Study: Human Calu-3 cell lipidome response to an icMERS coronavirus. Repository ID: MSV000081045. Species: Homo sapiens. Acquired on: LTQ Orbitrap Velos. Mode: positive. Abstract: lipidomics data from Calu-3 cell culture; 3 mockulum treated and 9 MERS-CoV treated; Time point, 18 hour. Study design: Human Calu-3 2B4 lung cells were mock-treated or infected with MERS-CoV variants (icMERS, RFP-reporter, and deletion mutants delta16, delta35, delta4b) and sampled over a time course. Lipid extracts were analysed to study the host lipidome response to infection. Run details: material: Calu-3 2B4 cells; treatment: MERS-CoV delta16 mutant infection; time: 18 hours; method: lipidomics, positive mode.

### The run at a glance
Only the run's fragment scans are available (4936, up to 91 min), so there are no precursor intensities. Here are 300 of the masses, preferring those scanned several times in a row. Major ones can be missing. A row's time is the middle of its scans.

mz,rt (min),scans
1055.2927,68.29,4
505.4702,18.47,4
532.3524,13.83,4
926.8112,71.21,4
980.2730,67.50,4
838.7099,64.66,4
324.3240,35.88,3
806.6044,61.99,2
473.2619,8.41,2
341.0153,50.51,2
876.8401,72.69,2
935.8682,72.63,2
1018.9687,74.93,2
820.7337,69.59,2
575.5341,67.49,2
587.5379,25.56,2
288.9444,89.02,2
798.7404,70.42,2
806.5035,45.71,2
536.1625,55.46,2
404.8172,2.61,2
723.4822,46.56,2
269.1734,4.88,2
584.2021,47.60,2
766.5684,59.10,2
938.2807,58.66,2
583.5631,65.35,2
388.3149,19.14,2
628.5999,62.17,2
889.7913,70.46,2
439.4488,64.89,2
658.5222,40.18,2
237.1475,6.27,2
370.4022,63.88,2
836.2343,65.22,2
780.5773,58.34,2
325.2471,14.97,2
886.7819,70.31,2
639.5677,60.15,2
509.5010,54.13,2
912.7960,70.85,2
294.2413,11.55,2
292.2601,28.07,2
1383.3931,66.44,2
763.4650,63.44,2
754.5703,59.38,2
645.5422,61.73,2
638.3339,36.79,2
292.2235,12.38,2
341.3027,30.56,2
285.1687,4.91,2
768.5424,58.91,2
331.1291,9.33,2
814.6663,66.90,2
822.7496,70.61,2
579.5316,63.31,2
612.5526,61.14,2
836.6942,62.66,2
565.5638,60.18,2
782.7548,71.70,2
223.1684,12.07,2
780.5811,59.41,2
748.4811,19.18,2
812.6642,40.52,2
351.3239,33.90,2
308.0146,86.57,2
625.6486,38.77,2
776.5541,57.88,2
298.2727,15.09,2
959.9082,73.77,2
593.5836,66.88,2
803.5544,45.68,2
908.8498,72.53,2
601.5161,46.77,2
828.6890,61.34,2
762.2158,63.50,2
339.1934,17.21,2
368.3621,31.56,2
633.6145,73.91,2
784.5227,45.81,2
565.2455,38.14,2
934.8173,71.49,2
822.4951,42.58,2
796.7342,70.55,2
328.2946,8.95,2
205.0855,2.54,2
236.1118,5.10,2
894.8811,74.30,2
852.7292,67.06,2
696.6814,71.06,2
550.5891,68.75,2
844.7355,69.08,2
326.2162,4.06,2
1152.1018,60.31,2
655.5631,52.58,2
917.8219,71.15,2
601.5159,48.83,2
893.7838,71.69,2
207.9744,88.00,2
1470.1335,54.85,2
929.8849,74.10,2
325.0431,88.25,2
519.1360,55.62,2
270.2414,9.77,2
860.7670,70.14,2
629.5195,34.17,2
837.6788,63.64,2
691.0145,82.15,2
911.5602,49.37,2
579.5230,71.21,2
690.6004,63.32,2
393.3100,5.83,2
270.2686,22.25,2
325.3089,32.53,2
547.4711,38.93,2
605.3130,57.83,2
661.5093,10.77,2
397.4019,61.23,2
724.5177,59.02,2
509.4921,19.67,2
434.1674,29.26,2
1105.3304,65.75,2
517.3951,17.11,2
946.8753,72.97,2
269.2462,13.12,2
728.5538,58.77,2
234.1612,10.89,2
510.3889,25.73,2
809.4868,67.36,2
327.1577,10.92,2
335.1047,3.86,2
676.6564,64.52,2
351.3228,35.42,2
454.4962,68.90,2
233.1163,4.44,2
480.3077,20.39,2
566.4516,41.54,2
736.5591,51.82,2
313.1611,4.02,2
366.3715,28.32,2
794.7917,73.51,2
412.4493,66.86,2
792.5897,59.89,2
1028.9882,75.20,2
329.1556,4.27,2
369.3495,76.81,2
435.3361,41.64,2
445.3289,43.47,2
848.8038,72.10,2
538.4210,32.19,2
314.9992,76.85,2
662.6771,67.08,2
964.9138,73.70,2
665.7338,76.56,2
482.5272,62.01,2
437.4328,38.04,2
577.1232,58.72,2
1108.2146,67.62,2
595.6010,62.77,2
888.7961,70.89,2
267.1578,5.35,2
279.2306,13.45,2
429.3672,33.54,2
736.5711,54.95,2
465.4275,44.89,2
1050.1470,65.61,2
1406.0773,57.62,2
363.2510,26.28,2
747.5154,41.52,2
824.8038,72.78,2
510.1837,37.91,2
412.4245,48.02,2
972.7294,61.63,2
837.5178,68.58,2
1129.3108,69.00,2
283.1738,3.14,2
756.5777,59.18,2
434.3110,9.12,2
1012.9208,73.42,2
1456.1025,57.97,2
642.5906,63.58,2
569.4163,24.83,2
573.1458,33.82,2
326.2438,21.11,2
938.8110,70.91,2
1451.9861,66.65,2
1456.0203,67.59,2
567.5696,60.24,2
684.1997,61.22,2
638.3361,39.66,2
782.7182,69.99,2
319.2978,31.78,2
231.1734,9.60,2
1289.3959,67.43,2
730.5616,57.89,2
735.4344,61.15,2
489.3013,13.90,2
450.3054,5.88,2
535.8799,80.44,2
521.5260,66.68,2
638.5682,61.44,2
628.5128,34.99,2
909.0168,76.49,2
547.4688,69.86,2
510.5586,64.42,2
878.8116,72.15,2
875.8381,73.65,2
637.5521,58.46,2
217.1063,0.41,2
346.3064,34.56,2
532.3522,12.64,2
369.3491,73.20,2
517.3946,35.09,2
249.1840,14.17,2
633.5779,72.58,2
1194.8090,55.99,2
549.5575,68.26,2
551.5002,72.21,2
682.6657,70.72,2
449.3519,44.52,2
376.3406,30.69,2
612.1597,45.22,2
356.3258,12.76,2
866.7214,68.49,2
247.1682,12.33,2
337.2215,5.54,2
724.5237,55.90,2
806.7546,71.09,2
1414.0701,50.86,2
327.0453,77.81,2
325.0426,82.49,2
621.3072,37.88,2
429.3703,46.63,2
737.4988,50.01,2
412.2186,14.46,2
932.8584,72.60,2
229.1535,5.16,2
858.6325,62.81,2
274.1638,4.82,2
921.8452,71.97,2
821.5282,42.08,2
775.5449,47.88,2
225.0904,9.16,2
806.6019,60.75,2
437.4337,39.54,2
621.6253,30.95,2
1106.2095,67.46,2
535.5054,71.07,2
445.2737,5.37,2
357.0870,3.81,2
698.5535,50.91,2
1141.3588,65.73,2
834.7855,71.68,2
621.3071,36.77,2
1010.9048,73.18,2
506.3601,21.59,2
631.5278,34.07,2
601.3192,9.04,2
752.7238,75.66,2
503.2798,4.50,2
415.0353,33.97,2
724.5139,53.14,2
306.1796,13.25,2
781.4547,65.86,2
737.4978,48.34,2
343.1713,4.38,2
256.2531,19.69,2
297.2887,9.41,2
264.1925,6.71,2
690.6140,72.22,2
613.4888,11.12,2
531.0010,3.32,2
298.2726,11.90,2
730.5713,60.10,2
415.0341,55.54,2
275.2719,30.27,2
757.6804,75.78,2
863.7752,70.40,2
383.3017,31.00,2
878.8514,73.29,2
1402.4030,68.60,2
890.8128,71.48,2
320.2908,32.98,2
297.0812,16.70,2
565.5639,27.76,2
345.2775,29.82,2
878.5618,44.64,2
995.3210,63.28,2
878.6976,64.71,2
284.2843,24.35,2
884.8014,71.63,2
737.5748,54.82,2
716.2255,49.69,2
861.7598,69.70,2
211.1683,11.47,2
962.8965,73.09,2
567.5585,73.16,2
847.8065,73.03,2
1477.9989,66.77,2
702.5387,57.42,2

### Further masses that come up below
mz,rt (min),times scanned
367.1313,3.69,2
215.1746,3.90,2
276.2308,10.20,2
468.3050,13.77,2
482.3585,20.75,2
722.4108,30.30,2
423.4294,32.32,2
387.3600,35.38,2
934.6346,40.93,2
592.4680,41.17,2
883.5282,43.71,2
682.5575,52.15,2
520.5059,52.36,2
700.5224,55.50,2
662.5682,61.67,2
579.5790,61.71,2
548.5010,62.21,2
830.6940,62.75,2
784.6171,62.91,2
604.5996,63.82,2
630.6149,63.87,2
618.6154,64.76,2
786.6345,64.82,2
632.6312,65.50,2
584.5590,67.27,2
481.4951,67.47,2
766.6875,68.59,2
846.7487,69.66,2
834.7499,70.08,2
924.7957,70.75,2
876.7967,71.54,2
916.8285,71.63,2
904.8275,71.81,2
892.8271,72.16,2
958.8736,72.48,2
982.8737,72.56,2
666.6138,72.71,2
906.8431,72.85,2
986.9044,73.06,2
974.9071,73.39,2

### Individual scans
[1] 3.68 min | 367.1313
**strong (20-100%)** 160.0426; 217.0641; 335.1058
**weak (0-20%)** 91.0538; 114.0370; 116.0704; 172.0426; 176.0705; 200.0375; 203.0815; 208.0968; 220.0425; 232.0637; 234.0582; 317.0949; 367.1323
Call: [M+H]+ of C17H22N2O5S, probably COC(=O)C(NC(=O)Cc1ccccc1)C1NC(C(=O)O)C(C)(C)S1. (p = 0.72).
Fragment ions: 367.1323 precursor | 335.1058 C16H19N2O4S+ loss of CH4O | 317.0949 C16H17N2O3S+ | 234.0582 C12H12NO2S+ loss of C5H11NO3 | 232.0637 C9H14NO4S+ (piece *C(C(=O)OC)C1NC(C(=O)O)C(C)(C)S1) | 220.0425 C11H10NO2S+ loss of C6H13NO3 | 208.0968 C11H14NO3+ (piece *C(NC(=O)Cc1ccccc1)C(=O)OC) | 203.0815 C11H11N2O2+ loss of C6H12O3S | 200.0375 C8H10NO3S+ loss of C9H13NO2 | 176.0705 C10H10NO2+ loss of C7H13NO3S | 160.0426 C6H10NO2S+ (piece *C1NC(C(=O)O)C(C)(C)S1) | 116.0704 C5H10NO2+ | 114.0370 C5H8NS+
Candidates for C17H22N2O5S [M+H]+, with the chance of each: COC(=O)C(NC(=O)Cc1ccccc1)C1NC(C(=O)O)C(C)(C)S1 (0.72) | other (0.28)

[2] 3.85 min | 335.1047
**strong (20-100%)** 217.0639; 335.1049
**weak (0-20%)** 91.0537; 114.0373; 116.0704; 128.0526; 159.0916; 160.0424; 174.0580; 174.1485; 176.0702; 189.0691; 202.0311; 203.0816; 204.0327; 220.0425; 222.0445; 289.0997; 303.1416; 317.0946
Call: Level 3: C16H18N2O4S | [M+H]+ | Penicillin G or isomer | CC1(C)SC2C(N=C(O)Cc3ccccc3)C(=O)N2C1C(=O)O.
Fragment ions: 335.1049 precursor | 317.0946 C16H17N2O3S+ loss of H2O | 289.0997 C15H17N2O2S+ loss of CH2O2 | 220.0425 C11H10NO2S+ loss of C5H9NO2 | 217.0639 C8H13N2O3S+ loss of C8H6O | 203.0816 C11H11N2O2+ loss of C5H8O2S | 176.0702 C10H10NO2+ loss of C6H9NO2S | 160.0424 C6H10NO2S+ loss of C10H9NO2 | 128.0526 C6H10NS+ | 116.0704 C5H10NO2+ | 114.0373 C5H8NS+ | 91.0537 C7H7+

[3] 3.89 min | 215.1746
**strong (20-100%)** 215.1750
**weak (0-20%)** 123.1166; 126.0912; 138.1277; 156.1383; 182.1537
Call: [M+H]+ of C11H22N2O2; best candidate, uncertain: N-(1-hydroxy-2,2,6,6-tetramethylpiperidin-4-yl)acetamide, CC(=O)NC1CC(C)(C)N(O)C(C)(C)C1. (p = 0.65).
Fragment ions: 215.1750 precursor | 156.1383 C9H18NO+ loss of C2H5NO | 138.1277 C9H16N+ loss of C2H7NO2 | 126.0912 C7H12NO+ loss of C4H11NO | 123.1166 C9H15+ loss of C2H8N2O2
Candidates for C11H22N2O2 [M+H]+, with the chance of each: N-(1-hydroxy-2,2,6,6-tetramethylpiperidin-4-yl)acetamide, CC(=O)NC1CC(C)(C)N(O)C(C)(C)C1 (0.65) | N-(1-hydroxy-2,2,6,6-tetramethylpiperidin-3-yl)acetamide, CC(=O)NC1CCC(C)(C)N(O)C1(C)C (0.03) | N-(1-hydroxy-2,2,5,6-tetramethylpiperidin-4-yl)acetamide, CC(=O)NC1CC(C)(C)N(O)C(C)C1C (0.03) | other (0.29)

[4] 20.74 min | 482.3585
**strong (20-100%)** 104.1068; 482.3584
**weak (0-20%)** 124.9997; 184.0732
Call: [M+H]+ of LPC O-16:0, C24H52NO6P; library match, given at the level the spectrum supports. The isomer PC O-16:0 fits about as well.
Fragment ions: 482.3584 precursor | 184.0732 C5H15NO4P+ | 124.9997 C2H6O4P+ | 104.1068 C5H14NO+

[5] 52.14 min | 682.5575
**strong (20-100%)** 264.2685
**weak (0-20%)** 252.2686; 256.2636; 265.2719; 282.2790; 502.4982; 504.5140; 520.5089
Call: Likely the lipid HexCer 34:1;O2 (C40H77NO8, [M+H-H2O]+). (p = 0.81).
Fragment ions: 282.2790 C18H36NO+ | 264.2685 C18H34N+ | 252.2686 C17H34N+

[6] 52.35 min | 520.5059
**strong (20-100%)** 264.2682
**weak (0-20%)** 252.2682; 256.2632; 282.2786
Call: Lipid: Cer 18:1;O2/16:0 (C34H67NO3, [M+H-H2O]+).
Fragment ions: 282.2786 C18H36NO+ | 264.2682 C18H34N+ | 252.2682 C17H34N+

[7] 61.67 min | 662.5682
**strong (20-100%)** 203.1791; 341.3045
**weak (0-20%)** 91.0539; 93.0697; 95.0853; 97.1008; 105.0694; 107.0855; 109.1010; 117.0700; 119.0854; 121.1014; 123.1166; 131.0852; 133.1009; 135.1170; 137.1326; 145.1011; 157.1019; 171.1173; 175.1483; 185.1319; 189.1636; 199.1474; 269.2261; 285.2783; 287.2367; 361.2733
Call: DG 18:0_20:4, C41H72O5, [M+NH4]+ (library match).
Fragment ions: 361.2733 C23H37O3+ | 341.3045 C21H41O3+ | 287.2367 C20H31O+ | 285.2783 C18H37O2+ | 269.2261 C20H29+ | 203.1791 C15H23+ | 199.1474 C15H19+ | 189.1636 C14H21+ | 185.1319 C14H17+ | 175.1483 C13H19+ | 171.1173 C13H15+ | 157.1019 C12H13+ | 145.1011 C11H13+ | 137.1326 C10H17+ | 135.1170 C10H15+ | 133.1009 C10H13+ | 131.0852 C10H11+ | 123.1166 C9H15+ | 121.1014 C9H13+ | 119.0854 C9H11+ | 117.0700 C9H9+ | 109.1010 C8H13+ | 107.0855 C8H11+ | 105.0694 C8H9+ | 97.1008 C7H13+ | 95.0853 C7H11+ | 93.0697 C7H9+ | 91.0539 C7H7+

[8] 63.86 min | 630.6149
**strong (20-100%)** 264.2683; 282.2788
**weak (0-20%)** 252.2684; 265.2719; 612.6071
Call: Level 3: Cer 18:1;O2/24:1 | C42H81NO3 | [M+H-H2O]+.
Fragment ions: 282.2788 C18H36NO+ | 264.2683 C18H34N+ | 252.2684 C17H34N+

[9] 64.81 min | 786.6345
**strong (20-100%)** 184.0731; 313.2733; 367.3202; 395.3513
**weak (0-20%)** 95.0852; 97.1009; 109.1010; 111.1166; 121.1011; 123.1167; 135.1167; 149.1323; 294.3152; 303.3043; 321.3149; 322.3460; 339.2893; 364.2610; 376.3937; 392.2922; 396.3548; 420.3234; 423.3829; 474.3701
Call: A weak lead: PE O-40:2, C45H88NO7P, [M+H]+. (p = 0.55).
Fragment ions: 474.3701 C26H53NO4P+ | 423.3829 C27H51O3+ | 395.3513 C25H47O3+ | 392.2922 C20H43NO4P+ | 367.3202 C23H43O3+ | 321.3149 C22H41O+ | 313.2733 C19H37O3+ | 294.3152 C20H40N+ | 184.0731 C5H15NO4P+ | 109.1010 C8H13+ | 97.1009 C7H13+ | 95.0852 C7H11+

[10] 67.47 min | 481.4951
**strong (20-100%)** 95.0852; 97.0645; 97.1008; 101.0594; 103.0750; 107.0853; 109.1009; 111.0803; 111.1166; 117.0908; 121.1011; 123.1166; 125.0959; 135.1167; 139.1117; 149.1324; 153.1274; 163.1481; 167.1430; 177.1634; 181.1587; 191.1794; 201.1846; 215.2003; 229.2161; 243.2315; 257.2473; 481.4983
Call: [M+H]+ of C32H64O2; a weak lead is Methyl hentriacontanoate, CCCCCCCCCCCCCCCCCCCCCCCCCCCCCCC(=O)OC or something close to it. (p = 0.51).
Fragment ions: 481.4983 precursor | 257.2473 C16H33O2+ | 243.2315 C15H31O2+ | 229.2161 C14H29O2+ | 215.2003 C13H27O2+ | 201.1846 C12H25O2+ | 191.1794 C14H23+ | 181.1587 C12H21O+ | 177.1634 C13H21+ | 167.1430 C11H19O+ | 163.1481 C12H19+ | 153.1274 C10H17O+ | 149.1324 C11H17+ | 139.1117 C9H15O+ | 135.1167 C10H15+ | 125.0959 C8H13O+ | 123.1166 C9H15+ | 121.1011 C9H13+ | 117.0908 C6H13O2+ | 111.1166 C8H15+ | 111.0803 C7H11O+ | 109.1009 C8H13+ | 107.0853 C8H11+ | 103.0750 C5H11O2+ | 101.0594 C5H9O2+ | 97.1008 C7H13+ | 97.0645 C6H9O+ | 95.0852 C7H11+
Candidates for C32H64O2 [M+H]+, with the chance of each: Methyl hentriacontanoate, CCCCCCCCCCCCCCCCCCCCCCCCCCCCCCC(=O)OC (0.21) | ethyl triacontanoate, CCCCCCCCCCCCCCCCCCCCCCCCCCCCCC(=O)OCC (0.05) | hexyl hexacosanoate, CCCCCCCCCCCCCCCCCCCCCCCCCC(=O)OCCCCCC (0.04) | other (0.70)

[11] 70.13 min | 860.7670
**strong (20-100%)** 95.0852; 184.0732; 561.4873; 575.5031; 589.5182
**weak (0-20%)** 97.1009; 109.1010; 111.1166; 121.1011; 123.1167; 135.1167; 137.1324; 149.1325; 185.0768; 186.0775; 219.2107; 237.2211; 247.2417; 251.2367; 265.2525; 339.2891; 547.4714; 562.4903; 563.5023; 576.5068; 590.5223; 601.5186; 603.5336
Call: Lipid: TG 51:3 (C54H98O6, [M+NH4]+).
Fragment ions: 603.5336 C39H71O4+ | 601.5186 C39H69O4+ | 589.5182 C38H69O4+ | 575.5031 C37H67O4+ | 563.5023 C36H67O4+ | 561.4873 C36H65O4+ | 547.4714 C35H63O4+ | 339.2891 C21H39O3+ | 265.2525 C18H33O+ | 251.2367 C17H31O+ | 247.2417 C18H31+ | 237.2211 C16H29O+ | 219.2107 C16H27+ | 149.1325 C11H17+ | 137.1324 C10H17+ | 135.1167 C10H15+ | 123.1167 C9H15+ | 121.1011 C9H13+ | 111.1166 C8H15+ | 109.1010 C8H13+ | 97.1009 C7H13+ | 95.0852 C7H11+

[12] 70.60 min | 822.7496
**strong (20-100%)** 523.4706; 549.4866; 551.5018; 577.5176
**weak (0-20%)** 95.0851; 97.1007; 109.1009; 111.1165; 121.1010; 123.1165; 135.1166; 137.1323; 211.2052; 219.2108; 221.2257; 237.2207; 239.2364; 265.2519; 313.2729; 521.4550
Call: Lipid: TG 48:1 (C51H96O6, [M+NH4]+). Sum composition; the individual chains are not resolved.
Fragment ions: 577.5176 C37H69O4+ | 551.5018 C35H67O4+ | 549.4866 C35H65O4+ | 523.4706 C33H63O4+ | 521.4550 C33H61O4+ | 313.2729 C19H37O3+ | 265.2519 C18H33O+ | 239.2364 C16H31O+ | 237.2207 C16H29O+ | 211.2052 C14H27O+ | 137.1323 C10H17+ | 135.1166 C10H15+ | 123.1165 C9H15+ | 121.1010 C9H13+ | 109.1009 C8H13+ | 97.1007 C7H13+ | 95.0851 C7H11+

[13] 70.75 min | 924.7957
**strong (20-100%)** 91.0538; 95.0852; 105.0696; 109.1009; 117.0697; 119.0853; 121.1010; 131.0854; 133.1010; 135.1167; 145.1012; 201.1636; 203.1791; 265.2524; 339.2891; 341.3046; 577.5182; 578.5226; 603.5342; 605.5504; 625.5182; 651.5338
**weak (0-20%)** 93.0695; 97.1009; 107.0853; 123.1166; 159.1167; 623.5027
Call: [M+NH4]+ of TG 56:6, C59H102O6 (rule-based lipid annotation).
Fragment ions: 651.5338 C43H71O4+ | 625.5182 C41H69O4+ | 623.5027 C41H67O4+ | 605.5504 C39H73O4+ | 603.5342 C39H71O4+ | 577.5182 C37H69O4+ | 341.3046 C21H41O3+ | 339.2891 C21H39O3+ | 265.2524 C18H33O+ | 203.1791 C15H23+ | 201.1636 C15H21+ | 159.1167 C12H15+ | 145.1012 C11H13+ | 135.1167 C10H15+ | 133.1010 C10H13+ | 131.0854 C10H11+ | 123.1166 C9H15+ | 121.1010 C9H13+ | 119.0853 C9H11+ | 117.0697 C9H9+ | 109.1009 C8H13+ | 107.0853 C8H11+ | 105.0696 C8H9+ | 97.1009 C7H13+ | 95.0852 C7H11+ | 93.0695 C7H9+ | 91.0538 C7H7+

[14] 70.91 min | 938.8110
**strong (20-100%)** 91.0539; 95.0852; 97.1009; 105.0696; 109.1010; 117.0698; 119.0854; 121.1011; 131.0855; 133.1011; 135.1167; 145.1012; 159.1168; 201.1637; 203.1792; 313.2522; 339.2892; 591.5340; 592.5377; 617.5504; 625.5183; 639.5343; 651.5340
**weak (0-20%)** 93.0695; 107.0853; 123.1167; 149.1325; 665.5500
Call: triacylglycerol; TG 57:6; C60H104O6; [M+NH4]+.
Fragment ions: 665.5500 C44H73O4+ | 651.5340 C43H71O4+ | 639.5343 C42H71O4+ | 625.5183 C41H69O4+ | 617.5504 C40H73O4+ | 591.5340 C38H71O4+ | 339.2892 C21H39O3+ | 313.2522 C22H33O+ | 203.1792 C15H23+ | 201.1637 C15H21+ | 159.1168 C12H15+ | 149.1325 C11H17+ | 145.1012 C11H13+ | 135.1167 C10H15+ | 133.1011 C10H13+ | 131.0855 C10H11+ | 123.1167 C9H15+ | 121.1011 C9H13+ | 119.0854 C9H11+ | 117.0698 C9H9+ | 109.1010 C8H13+ | 107.0853 C8H11+ | 105.0696 C8H9+ | 97.1009 C7H13+ | 95.0852 C7H11+ | 93.0695 C7H9+ | 91.0539 C7H7+

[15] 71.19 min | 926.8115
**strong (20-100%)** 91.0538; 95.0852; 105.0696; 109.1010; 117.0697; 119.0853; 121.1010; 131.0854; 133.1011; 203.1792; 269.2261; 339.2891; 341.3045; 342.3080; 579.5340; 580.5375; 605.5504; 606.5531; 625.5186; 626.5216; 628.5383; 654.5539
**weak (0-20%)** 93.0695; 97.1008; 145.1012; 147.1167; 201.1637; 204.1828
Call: [M+NH4]+ of TG 56:5, C59H104O6 (rule-based lipid annotation). Only the total of carbons and double bonds is known.
Fragment ions: 625.5186 C41H69O4+ | 605.5504 C39H73O4+ | 579.5340 C37H71O4+ | 341.3045 C21H41O3+ | 339.2891 C21H39O3+ | 269.2261 C20H29+ | 203.1792 C15H23+ | 201.1637 C15H21+ | 147.1167 C11H15+ | 145.1012 C11H13+ | 133.1011 C10H13+ | 131.0854 C10H11+ | 121.1010 C9H13+ | 119.0853 C9H11+ | 117.0697 C9H9+ | 109.1010 C8H13+ | 105.0696 C8H9+ | 97.1008 C7H13+ | 95.0852 C7H11+ | 93.0695 C7H9+ | 91.0538 C7H7+

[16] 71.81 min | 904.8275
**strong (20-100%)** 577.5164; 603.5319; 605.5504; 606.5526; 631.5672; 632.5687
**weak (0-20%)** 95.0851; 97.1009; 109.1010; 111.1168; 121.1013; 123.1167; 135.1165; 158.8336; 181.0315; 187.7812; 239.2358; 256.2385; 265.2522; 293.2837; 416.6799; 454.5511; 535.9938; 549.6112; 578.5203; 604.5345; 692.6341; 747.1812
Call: Lipid: TG 54:2 (C57H106O6, [M+NH4]+).
Fragment ions: 631.5672 C41H75O4+ | 605.5504 C39H73O4+ | 603.5319 C39H71O4+ | 577.5164 C37H69O4+ | 293.2837 C20H37O+ | 265.2522 C18H33O+ | 239.2358 C16H31O+ | 135.1165 C10H15+ | 123.1167 C9H15+ | 121.1013 C9H13+ | 111.1168 C8H15+ | 109.1010 C8H13+ | 97.1009 C7H13+ | 95.0851 C7H11+

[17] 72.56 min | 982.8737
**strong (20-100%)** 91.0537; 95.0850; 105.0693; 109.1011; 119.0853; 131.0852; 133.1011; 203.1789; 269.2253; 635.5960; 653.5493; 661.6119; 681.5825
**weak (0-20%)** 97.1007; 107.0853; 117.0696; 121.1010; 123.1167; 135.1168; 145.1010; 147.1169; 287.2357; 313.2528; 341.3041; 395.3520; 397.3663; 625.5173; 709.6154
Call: triacylglycerol; TG 60:5; C63H112O6; [M+NH4]+.
Fragment ions: 709.6154 C47H81O4+ | 681.5825 C45H77O4+ | 661.6119 C43H81O4+ | 653.5493 C43H73O4+ | 635.5960 C41H79O4+ | 625.5173 C41H69O4+ | 397.3663 C25H49O3+ | 395.3520 C25H47O3+ | 341.3041 C21H41O3+ | 313.2528 C22H33O+ | 287.2357 C20H31O+ | 269.2253 C20H29+ | 203.1789 C15H23+ | 147.1169 C11H15+ | 145.1010 C11H13+ | 135.1168 C10H15+ | 133.1011 C10H13+ | 131.0852 C10H11+ | 123.1167 C9H15+ | 121.1010 C9H13+ | 119.0853 C9H11+ | 117.0696 C9H9+ | 109.1011 C8H13+ | 107.0853 C8H11+ | 105.0693 C8H9+ | 97.1007 C7H13+ | 95.0850 C7H11+ | 91.0537 C7H7+

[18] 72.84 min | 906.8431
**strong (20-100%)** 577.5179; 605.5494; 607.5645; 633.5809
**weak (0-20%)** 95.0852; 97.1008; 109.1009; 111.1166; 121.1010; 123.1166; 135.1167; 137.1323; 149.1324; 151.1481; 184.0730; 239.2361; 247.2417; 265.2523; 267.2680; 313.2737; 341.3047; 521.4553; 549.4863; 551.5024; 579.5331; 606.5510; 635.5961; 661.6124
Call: Lipid: TG 54:1 (C57H108O6, [M+NH4]+).
Fragment ions: 661.6124 C43H81O4+ | 635.5961 C41H79O4+ | 633.5809 C41H77O4+ | 607.5645 C39H75O4+ | 605.5494 C39H73O4+ | 579.5331 C37H71O4+ | 577.5179 C37H69O4+ | 549.4863 C35H65O4+ | 521.4553 C33H61O4+ | 341.3047 C21H41O3+ | 267.2680 C18H35O+ | 265.2523 C18H33O+ | 247.2417 C18H31+ | 239.2361 C16H31O+ | 135.1167 C10H15+ | 123.1166 C9H15+ | 121.1010 C9H13+ | 111.1166 C8H15+ | 109.1009 C8H13+ | 97.1008 C7H13+ | 95.0852 C7H11+

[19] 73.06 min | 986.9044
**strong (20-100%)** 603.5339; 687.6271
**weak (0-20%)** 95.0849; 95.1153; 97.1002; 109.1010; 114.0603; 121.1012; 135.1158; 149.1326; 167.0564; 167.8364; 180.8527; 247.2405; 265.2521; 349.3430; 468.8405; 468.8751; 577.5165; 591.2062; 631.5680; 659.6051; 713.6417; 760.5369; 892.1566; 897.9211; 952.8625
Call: Level 3: TG 60:3 | C63H116O6 | [M+NH4]+.
Fragment ions: 713.6417 C47H85O4+ | 687.6271 C45H83O4+ | 631.5680 C41H75O4+ | 603.5339 C39H71O4+ | 577.5165 C37H69O4+ | 265.2521 C18H33O+ | 135.1158 C10H15+ | 121.1012 C9H13+ | 109.1010 C8H13+ | 97.1002 C7H13+ | 95.0849 C7H11+

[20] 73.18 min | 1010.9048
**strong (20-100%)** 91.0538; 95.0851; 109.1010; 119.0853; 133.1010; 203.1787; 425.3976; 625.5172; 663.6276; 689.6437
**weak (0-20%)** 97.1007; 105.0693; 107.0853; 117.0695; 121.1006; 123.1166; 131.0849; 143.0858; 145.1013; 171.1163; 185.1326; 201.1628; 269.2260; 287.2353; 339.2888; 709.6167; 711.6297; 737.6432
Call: Lipid: TG 62:5 (C65H116O6, [M+NH4]+).
Fragment ions: 737.6432 C49H85O4+ | 711.6297 C47H83O4+ | 689.6437 C45H85O4+ | 663.6276 C43H83O4+ | 625.5172 C41H69O4+ | 425.3976 C27H53O3+ | 339.2888 C21H39O3+ | 269.2260 C20H29+ | 203.1787 C15H23+ | 201.1628 C15H21+ | 185.1326 C14H17+ | 171.1163 C13H15+ | 145.1013 C11H13+ | 143.0858 C11H11+ | 133.1010 C10H13+ | 131.0849 C10H11+ | 123.1166 C9H15+ | 121.1006 C9H13+ | 119.0853 C9H11+ | 117.0695 C9H9+ | 109.1010 C8H13+ | 107.0853 C8H11+ | 105.0693 C8H9+ | 97.1007 C7H13+ | 95.0851 C7H11+ | 91.0538 C7H7+

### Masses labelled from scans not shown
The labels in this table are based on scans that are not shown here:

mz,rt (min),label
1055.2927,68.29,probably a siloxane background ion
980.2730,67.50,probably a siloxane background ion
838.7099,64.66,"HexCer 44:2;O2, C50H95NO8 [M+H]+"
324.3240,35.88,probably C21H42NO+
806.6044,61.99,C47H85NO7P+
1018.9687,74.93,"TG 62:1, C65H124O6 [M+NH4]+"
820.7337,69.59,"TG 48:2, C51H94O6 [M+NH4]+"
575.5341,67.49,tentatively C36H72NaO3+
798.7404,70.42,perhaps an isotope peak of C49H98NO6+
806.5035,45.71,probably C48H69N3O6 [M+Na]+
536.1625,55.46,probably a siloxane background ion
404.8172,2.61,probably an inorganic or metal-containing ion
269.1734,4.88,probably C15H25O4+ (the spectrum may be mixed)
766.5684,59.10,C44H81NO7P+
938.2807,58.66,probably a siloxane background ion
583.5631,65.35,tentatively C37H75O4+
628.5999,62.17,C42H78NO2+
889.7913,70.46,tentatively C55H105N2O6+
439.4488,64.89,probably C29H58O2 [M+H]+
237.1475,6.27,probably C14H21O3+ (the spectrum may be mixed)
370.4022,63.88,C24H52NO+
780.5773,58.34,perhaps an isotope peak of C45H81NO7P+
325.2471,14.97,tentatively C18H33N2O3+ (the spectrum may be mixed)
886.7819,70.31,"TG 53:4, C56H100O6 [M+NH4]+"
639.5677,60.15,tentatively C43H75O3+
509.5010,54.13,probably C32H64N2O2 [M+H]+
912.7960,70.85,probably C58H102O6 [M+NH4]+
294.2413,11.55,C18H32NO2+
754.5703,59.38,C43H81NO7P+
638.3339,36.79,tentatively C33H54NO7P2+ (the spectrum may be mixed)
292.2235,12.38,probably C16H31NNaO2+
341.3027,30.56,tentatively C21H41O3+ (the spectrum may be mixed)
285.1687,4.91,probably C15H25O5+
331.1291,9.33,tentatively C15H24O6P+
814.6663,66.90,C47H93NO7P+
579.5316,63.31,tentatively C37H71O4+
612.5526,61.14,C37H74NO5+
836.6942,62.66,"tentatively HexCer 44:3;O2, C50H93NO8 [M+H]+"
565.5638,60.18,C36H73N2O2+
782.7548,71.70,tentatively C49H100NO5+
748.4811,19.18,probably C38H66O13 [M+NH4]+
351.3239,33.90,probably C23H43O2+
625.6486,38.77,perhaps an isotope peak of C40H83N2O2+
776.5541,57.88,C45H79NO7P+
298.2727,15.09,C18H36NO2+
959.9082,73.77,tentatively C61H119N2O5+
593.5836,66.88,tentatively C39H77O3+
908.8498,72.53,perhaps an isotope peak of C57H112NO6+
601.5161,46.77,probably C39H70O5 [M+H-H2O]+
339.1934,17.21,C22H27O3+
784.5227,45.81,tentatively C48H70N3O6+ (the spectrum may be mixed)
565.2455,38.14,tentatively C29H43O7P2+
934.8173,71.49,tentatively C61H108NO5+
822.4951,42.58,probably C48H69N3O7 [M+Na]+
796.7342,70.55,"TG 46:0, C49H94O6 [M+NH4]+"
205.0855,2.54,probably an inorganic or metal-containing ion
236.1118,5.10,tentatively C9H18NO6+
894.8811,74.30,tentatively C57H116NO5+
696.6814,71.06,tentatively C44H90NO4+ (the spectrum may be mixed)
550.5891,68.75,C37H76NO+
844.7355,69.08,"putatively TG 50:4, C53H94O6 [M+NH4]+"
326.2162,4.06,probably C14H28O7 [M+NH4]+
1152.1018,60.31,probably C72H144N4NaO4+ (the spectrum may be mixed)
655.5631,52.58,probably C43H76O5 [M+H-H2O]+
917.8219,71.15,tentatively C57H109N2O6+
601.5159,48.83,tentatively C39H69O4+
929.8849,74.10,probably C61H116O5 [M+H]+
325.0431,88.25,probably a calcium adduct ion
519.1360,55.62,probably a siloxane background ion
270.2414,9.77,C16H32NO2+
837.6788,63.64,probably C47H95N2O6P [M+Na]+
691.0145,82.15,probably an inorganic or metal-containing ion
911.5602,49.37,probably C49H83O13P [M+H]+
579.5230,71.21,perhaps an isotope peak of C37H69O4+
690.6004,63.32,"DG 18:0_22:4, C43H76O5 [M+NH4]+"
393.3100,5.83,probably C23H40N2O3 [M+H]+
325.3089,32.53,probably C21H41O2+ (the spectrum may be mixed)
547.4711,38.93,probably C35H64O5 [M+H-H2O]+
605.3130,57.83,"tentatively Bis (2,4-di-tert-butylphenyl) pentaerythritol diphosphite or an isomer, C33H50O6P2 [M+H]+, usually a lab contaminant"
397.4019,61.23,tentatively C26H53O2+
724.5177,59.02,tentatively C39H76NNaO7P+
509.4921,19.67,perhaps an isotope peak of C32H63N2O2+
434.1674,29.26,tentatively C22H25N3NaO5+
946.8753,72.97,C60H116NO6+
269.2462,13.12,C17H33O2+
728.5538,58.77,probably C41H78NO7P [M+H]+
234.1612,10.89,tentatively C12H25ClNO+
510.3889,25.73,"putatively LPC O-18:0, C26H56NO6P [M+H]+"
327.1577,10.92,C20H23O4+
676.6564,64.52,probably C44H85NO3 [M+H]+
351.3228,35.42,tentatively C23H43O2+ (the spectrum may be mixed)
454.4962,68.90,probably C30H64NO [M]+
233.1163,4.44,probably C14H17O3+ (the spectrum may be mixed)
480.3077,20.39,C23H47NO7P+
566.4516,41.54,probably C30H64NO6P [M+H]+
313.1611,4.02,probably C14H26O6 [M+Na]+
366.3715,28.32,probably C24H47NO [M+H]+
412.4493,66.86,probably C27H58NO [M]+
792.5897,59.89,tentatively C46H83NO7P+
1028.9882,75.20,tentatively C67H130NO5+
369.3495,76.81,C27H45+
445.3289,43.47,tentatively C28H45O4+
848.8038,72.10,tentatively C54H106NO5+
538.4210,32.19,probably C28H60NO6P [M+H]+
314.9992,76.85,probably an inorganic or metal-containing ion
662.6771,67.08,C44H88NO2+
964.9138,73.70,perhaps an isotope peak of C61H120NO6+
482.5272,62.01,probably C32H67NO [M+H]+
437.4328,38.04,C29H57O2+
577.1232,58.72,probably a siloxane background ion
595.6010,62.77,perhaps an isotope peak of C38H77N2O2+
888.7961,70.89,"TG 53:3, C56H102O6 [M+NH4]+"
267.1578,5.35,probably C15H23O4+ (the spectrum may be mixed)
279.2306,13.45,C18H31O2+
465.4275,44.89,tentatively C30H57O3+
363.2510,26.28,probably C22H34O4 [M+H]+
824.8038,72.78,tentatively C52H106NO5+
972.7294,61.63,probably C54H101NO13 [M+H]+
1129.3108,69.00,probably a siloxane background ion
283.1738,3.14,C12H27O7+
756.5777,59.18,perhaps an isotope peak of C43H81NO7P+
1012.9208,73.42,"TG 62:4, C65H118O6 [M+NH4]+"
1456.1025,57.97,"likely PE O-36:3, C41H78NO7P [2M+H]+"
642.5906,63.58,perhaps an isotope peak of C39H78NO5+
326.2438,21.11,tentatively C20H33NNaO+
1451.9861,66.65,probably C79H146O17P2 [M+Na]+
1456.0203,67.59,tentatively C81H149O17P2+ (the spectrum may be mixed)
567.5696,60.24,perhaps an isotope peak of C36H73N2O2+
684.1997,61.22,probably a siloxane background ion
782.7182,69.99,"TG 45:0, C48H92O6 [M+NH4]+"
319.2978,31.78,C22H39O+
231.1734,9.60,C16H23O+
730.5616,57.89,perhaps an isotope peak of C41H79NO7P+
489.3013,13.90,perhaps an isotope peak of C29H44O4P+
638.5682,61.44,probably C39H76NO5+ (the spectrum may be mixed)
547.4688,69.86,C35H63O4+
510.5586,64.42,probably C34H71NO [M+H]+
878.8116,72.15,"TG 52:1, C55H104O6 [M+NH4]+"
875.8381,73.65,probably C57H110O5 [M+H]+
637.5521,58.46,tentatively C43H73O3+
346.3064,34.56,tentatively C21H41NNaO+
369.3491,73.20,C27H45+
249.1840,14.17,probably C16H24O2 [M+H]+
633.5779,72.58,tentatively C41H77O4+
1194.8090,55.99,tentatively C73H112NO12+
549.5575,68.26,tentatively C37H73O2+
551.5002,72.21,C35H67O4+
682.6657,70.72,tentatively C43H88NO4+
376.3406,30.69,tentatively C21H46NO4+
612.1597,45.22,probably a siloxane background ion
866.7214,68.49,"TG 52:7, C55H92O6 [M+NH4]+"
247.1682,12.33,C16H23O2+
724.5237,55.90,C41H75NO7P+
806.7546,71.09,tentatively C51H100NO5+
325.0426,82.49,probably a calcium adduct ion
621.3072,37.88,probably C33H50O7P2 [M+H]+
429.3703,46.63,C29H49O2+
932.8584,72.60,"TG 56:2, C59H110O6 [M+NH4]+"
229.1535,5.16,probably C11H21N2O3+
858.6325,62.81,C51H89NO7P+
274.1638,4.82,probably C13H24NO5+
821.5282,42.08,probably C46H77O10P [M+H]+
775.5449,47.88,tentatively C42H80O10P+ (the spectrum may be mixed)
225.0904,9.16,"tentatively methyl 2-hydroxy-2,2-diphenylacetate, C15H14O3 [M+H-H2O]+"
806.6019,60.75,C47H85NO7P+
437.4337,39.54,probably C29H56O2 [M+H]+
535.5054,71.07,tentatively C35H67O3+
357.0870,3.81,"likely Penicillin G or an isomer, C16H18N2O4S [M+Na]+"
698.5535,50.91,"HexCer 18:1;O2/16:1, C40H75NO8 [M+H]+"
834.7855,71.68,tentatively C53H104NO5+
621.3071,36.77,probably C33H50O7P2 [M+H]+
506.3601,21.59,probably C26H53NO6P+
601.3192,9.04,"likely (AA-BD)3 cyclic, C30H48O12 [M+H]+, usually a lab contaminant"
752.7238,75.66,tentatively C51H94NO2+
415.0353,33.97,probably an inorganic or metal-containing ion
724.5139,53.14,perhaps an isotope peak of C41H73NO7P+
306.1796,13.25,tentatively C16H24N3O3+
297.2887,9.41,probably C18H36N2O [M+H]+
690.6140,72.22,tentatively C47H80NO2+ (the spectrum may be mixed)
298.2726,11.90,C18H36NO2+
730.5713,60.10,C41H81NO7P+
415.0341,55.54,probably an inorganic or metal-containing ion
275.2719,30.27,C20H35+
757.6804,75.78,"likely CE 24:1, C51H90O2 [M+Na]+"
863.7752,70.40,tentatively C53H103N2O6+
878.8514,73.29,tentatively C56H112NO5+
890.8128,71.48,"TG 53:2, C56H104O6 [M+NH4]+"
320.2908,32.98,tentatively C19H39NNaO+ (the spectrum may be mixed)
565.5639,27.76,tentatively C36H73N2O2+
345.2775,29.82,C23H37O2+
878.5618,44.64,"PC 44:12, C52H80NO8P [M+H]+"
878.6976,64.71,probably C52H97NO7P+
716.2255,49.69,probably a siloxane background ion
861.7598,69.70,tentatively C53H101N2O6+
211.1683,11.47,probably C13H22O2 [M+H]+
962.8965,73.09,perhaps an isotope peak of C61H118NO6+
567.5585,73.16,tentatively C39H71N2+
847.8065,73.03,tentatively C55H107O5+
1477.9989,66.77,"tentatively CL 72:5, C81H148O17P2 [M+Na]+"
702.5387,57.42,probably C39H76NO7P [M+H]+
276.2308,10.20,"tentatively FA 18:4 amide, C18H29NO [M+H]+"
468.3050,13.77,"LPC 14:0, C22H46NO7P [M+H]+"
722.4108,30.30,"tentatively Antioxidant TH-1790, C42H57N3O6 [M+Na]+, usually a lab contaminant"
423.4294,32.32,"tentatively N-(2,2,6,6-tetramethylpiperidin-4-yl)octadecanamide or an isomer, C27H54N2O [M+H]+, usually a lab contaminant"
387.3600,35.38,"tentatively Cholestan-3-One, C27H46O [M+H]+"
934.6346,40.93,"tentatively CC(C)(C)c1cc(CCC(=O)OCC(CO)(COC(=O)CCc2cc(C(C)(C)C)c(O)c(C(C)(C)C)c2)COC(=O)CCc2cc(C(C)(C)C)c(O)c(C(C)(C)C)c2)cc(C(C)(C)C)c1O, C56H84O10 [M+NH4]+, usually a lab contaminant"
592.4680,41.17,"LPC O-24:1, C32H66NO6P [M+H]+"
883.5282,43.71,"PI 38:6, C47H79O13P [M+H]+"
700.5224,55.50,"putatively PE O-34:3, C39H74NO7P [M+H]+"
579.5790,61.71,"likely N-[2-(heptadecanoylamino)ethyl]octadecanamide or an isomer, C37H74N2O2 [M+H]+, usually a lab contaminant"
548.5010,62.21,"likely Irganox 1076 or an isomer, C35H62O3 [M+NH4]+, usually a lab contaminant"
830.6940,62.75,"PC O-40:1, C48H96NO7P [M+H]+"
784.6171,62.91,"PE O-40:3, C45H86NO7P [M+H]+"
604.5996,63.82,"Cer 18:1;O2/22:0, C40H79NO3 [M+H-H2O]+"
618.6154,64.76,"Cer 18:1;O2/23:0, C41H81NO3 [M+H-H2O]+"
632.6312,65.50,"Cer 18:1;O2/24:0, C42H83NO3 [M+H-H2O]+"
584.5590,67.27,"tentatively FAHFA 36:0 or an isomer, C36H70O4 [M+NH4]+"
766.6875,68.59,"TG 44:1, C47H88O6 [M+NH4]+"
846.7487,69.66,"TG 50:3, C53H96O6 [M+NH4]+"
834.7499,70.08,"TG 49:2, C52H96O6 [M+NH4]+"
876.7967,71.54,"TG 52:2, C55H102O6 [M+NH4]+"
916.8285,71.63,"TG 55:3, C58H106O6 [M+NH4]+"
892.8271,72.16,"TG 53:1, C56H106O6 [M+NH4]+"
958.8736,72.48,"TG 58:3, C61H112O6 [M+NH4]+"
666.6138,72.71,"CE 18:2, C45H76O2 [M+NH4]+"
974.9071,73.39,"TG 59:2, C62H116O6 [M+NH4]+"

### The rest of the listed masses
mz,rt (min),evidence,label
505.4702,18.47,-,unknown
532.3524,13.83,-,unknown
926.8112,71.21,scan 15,"TG 56:5, C59H104O6 [M+NH4]+"
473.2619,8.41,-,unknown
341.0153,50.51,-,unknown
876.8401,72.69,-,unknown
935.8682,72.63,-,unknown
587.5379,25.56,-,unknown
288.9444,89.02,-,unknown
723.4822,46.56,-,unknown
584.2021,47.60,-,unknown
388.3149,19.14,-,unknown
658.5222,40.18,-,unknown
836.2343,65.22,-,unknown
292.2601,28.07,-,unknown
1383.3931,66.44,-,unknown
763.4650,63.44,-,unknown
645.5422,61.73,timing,probably [M+H]+ of the molecule that gives 662.5682 (putatively DG 18:0_20:4)
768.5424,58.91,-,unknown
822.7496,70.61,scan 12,"TG 48:1, C51H96O6 [M+NH4]+"
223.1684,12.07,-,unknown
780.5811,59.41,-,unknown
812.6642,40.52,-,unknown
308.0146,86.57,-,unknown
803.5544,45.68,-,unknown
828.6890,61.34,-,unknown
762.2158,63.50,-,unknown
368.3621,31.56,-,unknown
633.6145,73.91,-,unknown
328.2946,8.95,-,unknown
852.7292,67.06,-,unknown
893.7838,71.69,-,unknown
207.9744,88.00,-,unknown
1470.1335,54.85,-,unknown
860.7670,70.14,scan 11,"TG 51:3, C54H98O6 [M+NH4]+"
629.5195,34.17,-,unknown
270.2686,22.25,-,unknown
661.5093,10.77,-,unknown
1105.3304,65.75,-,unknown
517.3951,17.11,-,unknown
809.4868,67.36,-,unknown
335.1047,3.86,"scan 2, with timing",probably [M+H]+ of the molecule that gives 357.0870 (likely Penicillin G or an isomer)
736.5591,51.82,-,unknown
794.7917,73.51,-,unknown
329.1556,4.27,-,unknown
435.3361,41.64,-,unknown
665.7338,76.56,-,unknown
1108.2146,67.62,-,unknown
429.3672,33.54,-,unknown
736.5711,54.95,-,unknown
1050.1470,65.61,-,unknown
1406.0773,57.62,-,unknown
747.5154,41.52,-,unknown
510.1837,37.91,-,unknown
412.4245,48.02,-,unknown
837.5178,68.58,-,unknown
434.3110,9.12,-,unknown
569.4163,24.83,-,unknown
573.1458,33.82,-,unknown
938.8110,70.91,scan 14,"TG 57:6, C60H104O6 [M+NH4]+"
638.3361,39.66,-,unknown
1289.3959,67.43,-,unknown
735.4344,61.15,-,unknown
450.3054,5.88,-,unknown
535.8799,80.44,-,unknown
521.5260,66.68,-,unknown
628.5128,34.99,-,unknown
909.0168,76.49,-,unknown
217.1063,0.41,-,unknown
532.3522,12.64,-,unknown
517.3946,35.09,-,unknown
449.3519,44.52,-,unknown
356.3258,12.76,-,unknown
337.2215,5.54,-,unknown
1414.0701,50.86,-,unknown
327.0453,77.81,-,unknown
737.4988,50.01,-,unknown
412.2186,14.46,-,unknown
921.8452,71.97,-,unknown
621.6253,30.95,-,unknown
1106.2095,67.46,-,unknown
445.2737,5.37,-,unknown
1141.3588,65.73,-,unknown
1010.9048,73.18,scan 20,"TG 62:5, C65H116O6 [M+NH4]+"
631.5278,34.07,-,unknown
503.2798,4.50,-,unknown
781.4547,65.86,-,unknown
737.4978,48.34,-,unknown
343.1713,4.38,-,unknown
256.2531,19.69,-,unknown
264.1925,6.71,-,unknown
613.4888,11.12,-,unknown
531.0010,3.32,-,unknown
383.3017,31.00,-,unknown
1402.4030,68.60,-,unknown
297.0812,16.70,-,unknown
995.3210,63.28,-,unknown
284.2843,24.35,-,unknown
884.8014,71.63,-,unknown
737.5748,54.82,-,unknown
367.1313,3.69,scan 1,"likely COC(=O)C(NC(=O)Cc1ccccc1)C1NC(C(=O)O)C(C)(C)S1, C17H22N2O5S [M+H]+"
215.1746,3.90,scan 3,"tentatively N-(1-hydroxy-2,2,6,6-tetramethylpiperidin-4-yl)acetamide, C11H22N2O2 [M+H]+, usually a lab contaminant"
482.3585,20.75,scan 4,"putatively LPC O-16:0 or an isomer, C24H52NO6P [M+H]+"
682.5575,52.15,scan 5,"likely HexCer 34:1;O2, C40H77NO8 [M+H-H2O]+"
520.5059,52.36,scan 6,"Cer 18:1;O2/16:0, C34H67NO3 [M+H-H2O]+"
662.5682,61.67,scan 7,"putatively DG 18:0_20:4, C41H72O5 [M+NH4]+"
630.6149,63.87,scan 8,"Cer 18:1;O2/24:1, C42H81NO3 [M+H-H2O]+"
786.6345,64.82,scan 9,"tentatively PE O-40:2, C45H88NO7P [M+H]+"
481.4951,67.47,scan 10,"tentatively Methyl hentriacontanoate or an isomer, C32H64O2 [M+H]+"
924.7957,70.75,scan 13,"TG 56:6, C59H102O6 [M+NH4]+"
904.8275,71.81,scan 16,"TG 54:2, C57H106O6 [M+NH4]+"
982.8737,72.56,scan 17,"TG 60:5, C63H112O6 [M+NH4]+"
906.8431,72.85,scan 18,"TG 54:1, C57H108O6 [M+NH4]+"
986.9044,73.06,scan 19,"TG 60:3, C63H116O6 [M+NH4]+"

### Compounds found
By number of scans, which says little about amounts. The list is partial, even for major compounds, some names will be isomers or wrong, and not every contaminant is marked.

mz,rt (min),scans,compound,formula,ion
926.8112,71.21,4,TG 56:5,C59H104O6,[M+NH4]+
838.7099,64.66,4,HexCer 44:2;O2,C50H95NO8,[M+H]+
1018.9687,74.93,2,TG 62:1,C65H124O6,[M+NH4]+
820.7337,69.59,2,TG 48:2,C51H94O6,[M+NH4]+
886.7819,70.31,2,TG 53:4,C56H100O6,[M+NH4]+
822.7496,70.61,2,TG 48:1,C51H96O6,[M+NH4]+
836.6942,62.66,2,tentatively HexCer 44:3;O2,C50H93NO8,[M+H]+
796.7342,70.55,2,TG 46:0,C49H94O6,[M+NH4]+
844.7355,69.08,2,putatively TG 50:4,C53H94O6,[M+NH4]+
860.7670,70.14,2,TG 51:3,C54H98O6,[M+NH4]+
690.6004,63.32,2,DG 18:0_22:4,C43H76O5,[M+NH4]+
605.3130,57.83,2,"tentatively Bis (2,4-di-tert-butylphenyl) pentaerythritol diphosphite or an isomer, usually a lab contaminant",C33H50O6P2,[M+H]+
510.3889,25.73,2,putatively LPC O-18:0,C26H56NO6P,[M+H]+
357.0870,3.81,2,likely Penicillin G or an isomer,C16H18N2O4S,[M+Na]+
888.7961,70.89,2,TG 53:3,C56H102O6,[M+NH4]+
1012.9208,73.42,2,TG 62:4,C65H118O6,[M+NH4]+
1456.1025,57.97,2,likely PE O-36:3,C41H78NO7P,[2M+H]+
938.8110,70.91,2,TG 57:6,C60H104O6,[M+NH4]+
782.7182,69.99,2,TG 45:0,C48H92O6,[M+NH4]+
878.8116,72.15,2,TG 52:1,C55H104O6,[M+NH4]+
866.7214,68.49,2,TG 52:7,C55H92O6,[M+NH4]+
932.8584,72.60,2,TG 56:2,C59H110O6,[M+NH4]+
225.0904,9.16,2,"tentatively methyl 2-hydroxy-2,2-diphenylacetate",C15H14O3,[M+H-H2O]+
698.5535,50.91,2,HexCer 18:1;O2/16:1,C40H75NO8,[M+H]+
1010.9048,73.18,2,TG 62:5,C65H116O6,[M+NH4]+
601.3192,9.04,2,"likely (AA-BD)3 cyclic, usually a lab contaminant",C30H48O12,[M+H]+
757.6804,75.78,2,likely CE 24:1,C51H90O2,[M+Na]+
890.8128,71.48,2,TG 53:2,C56H104O6,[M+NH4]+
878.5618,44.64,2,PC 44:12,C52H80NO8P,[M+H]+
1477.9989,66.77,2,tentatively CL 72:5,C81H148O17P2,[M+Na]+
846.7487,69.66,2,TG 50:3,C53H96O6,[M+NH4]+
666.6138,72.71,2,CE 18:2,C45H76O2,[M+NH4]+
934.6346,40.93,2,"tentatively CC(C)(C)c1cc(CCC(=O)OCC(CO)(COC(=O)CCc2cc(C(C)(C)C)c(O)c(C(C)(C)C)c2)COC(=O)CCc2cc(C(C)(C)C)c(O)c(C(C)(C)C)c2)cc(C(C)(C)C)c1O, usually a lab contaminant",C56H84O10,[M+NH4]+
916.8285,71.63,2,TG 55:3,C58H106O6,[M+NH4]+
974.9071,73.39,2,TG 59:2,C62H116O6,[M+NH4]+
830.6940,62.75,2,PC O-40:1,C48H96NO7P,[M+H]+
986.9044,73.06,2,TG 60:3,C63H116O6,[M+NH4]+
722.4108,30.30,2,"tentatively Antioxidant TH-1790, usually a lab contaminant",C42H57N3O6,[M+Na]+
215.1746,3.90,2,"tentatively N-(1-hydroxy-2,2,6,6-tetramethylpiperidin-4-yl)acetamide, usually a lab contaminant",C11H22N2O2,[M+H]+
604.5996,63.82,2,Cer 18:1;O2/22:0,C40H79NO3,[M+H-H2O]+
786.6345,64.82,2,tentatively PE O-40:2,C45H88NO7P,[M+H]+
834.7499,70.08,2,TG 49:2,C52H96O6,[M+NH4]+
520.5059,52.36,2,Cer 18:1;O2/16:0,C34H67NO3,[M+H-H2O]+
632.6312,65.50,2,Cer 18:1;O2/24:0,C42H83NO3,[M+H-H2O]+
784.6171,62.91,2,PE O-40:3,C45H86NO7P,[M+H]+
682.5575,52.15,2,likely HexCer 34:1;O2,C40H77NO8,[M+H-H2O]+
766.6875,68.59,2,TG 44:1,C47H88O6,[M+NH4]+
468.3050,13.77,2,LPC 14:0,C22H46NO7P,[M+H]+
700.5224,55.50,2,putatively PE O-34:3,C39H74NO7P,[M+H]+
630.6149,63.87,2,Cer 18:1;O2/24:1,C42H81NO3,[M+H-H2O]+
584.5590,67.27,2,tentatively FAHFA 36:0 or an isomer,C36H70O4,[M+NH4]+
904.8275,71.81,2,TG 54:2,C57H106O6,[M+NH4]+
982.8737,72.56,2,TG 60:5,C63H112O6,[M+NH4]+
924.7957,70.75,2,TG 56:6,C59H102O6,[M+NH4]+
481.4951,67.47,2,tentatively Methyl hentriacontanoate or an isomer,C32H64O2,[M+H]+
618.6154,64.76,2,Cer 18:1;O2/23:0,C41H81NO3,[M+H-H2O]+
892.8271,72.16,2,TG 53:1,C56H106O6,[M+NH4]+
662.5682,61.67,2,putatively DG 18:0_20:4,C41H72O5,[M+NH4]+
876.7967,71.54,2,TG 52:2,C55H102O6,[M+NH4]+
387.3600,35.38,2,tentatively Cholestan-3-One,C27H46O,[M+H]+
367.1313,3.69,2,likely COC(=O)C(NC(=O)Cc1ccccc1)C1NC(C(=O)O)C(C)(C)S1,C17H22N2O5S,[M+H]+
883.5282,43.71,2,PI 38:6,C47H79O13P,[M+H]+
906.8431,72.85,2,TG 54:1,C57H108O6,[M+NH4]+
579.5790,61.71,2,"likely N-[2-(heptadecanoylamino)ethyl]octadecanamide or an isomer, usually a lab contaminant",C37H74N2O2,[M+H]+
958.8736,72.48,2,TG 58:3,C61H112O6,[M+NH4]+
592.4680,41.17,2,LPC O-24:1,C32H66NO6P,[M+H]+
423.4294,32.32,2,"tentatively N-(2,2,6,6-tetramethylpiperidin-4-yl)octadecanamide or an isomer, usually a lab contaminant",C27H54N2O,[M+H]+
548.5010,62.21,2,"likely Irganox 1076 or an isomer, usually a lab contaminant",C35H62O3,[M+NH4]+
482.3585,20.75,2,putatively LPC O-16:0 or an isomer,C24H52NO6P,[M+H]+
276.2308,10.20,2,tentatively FA 18:4 amide,C18H29NO,[M+H]+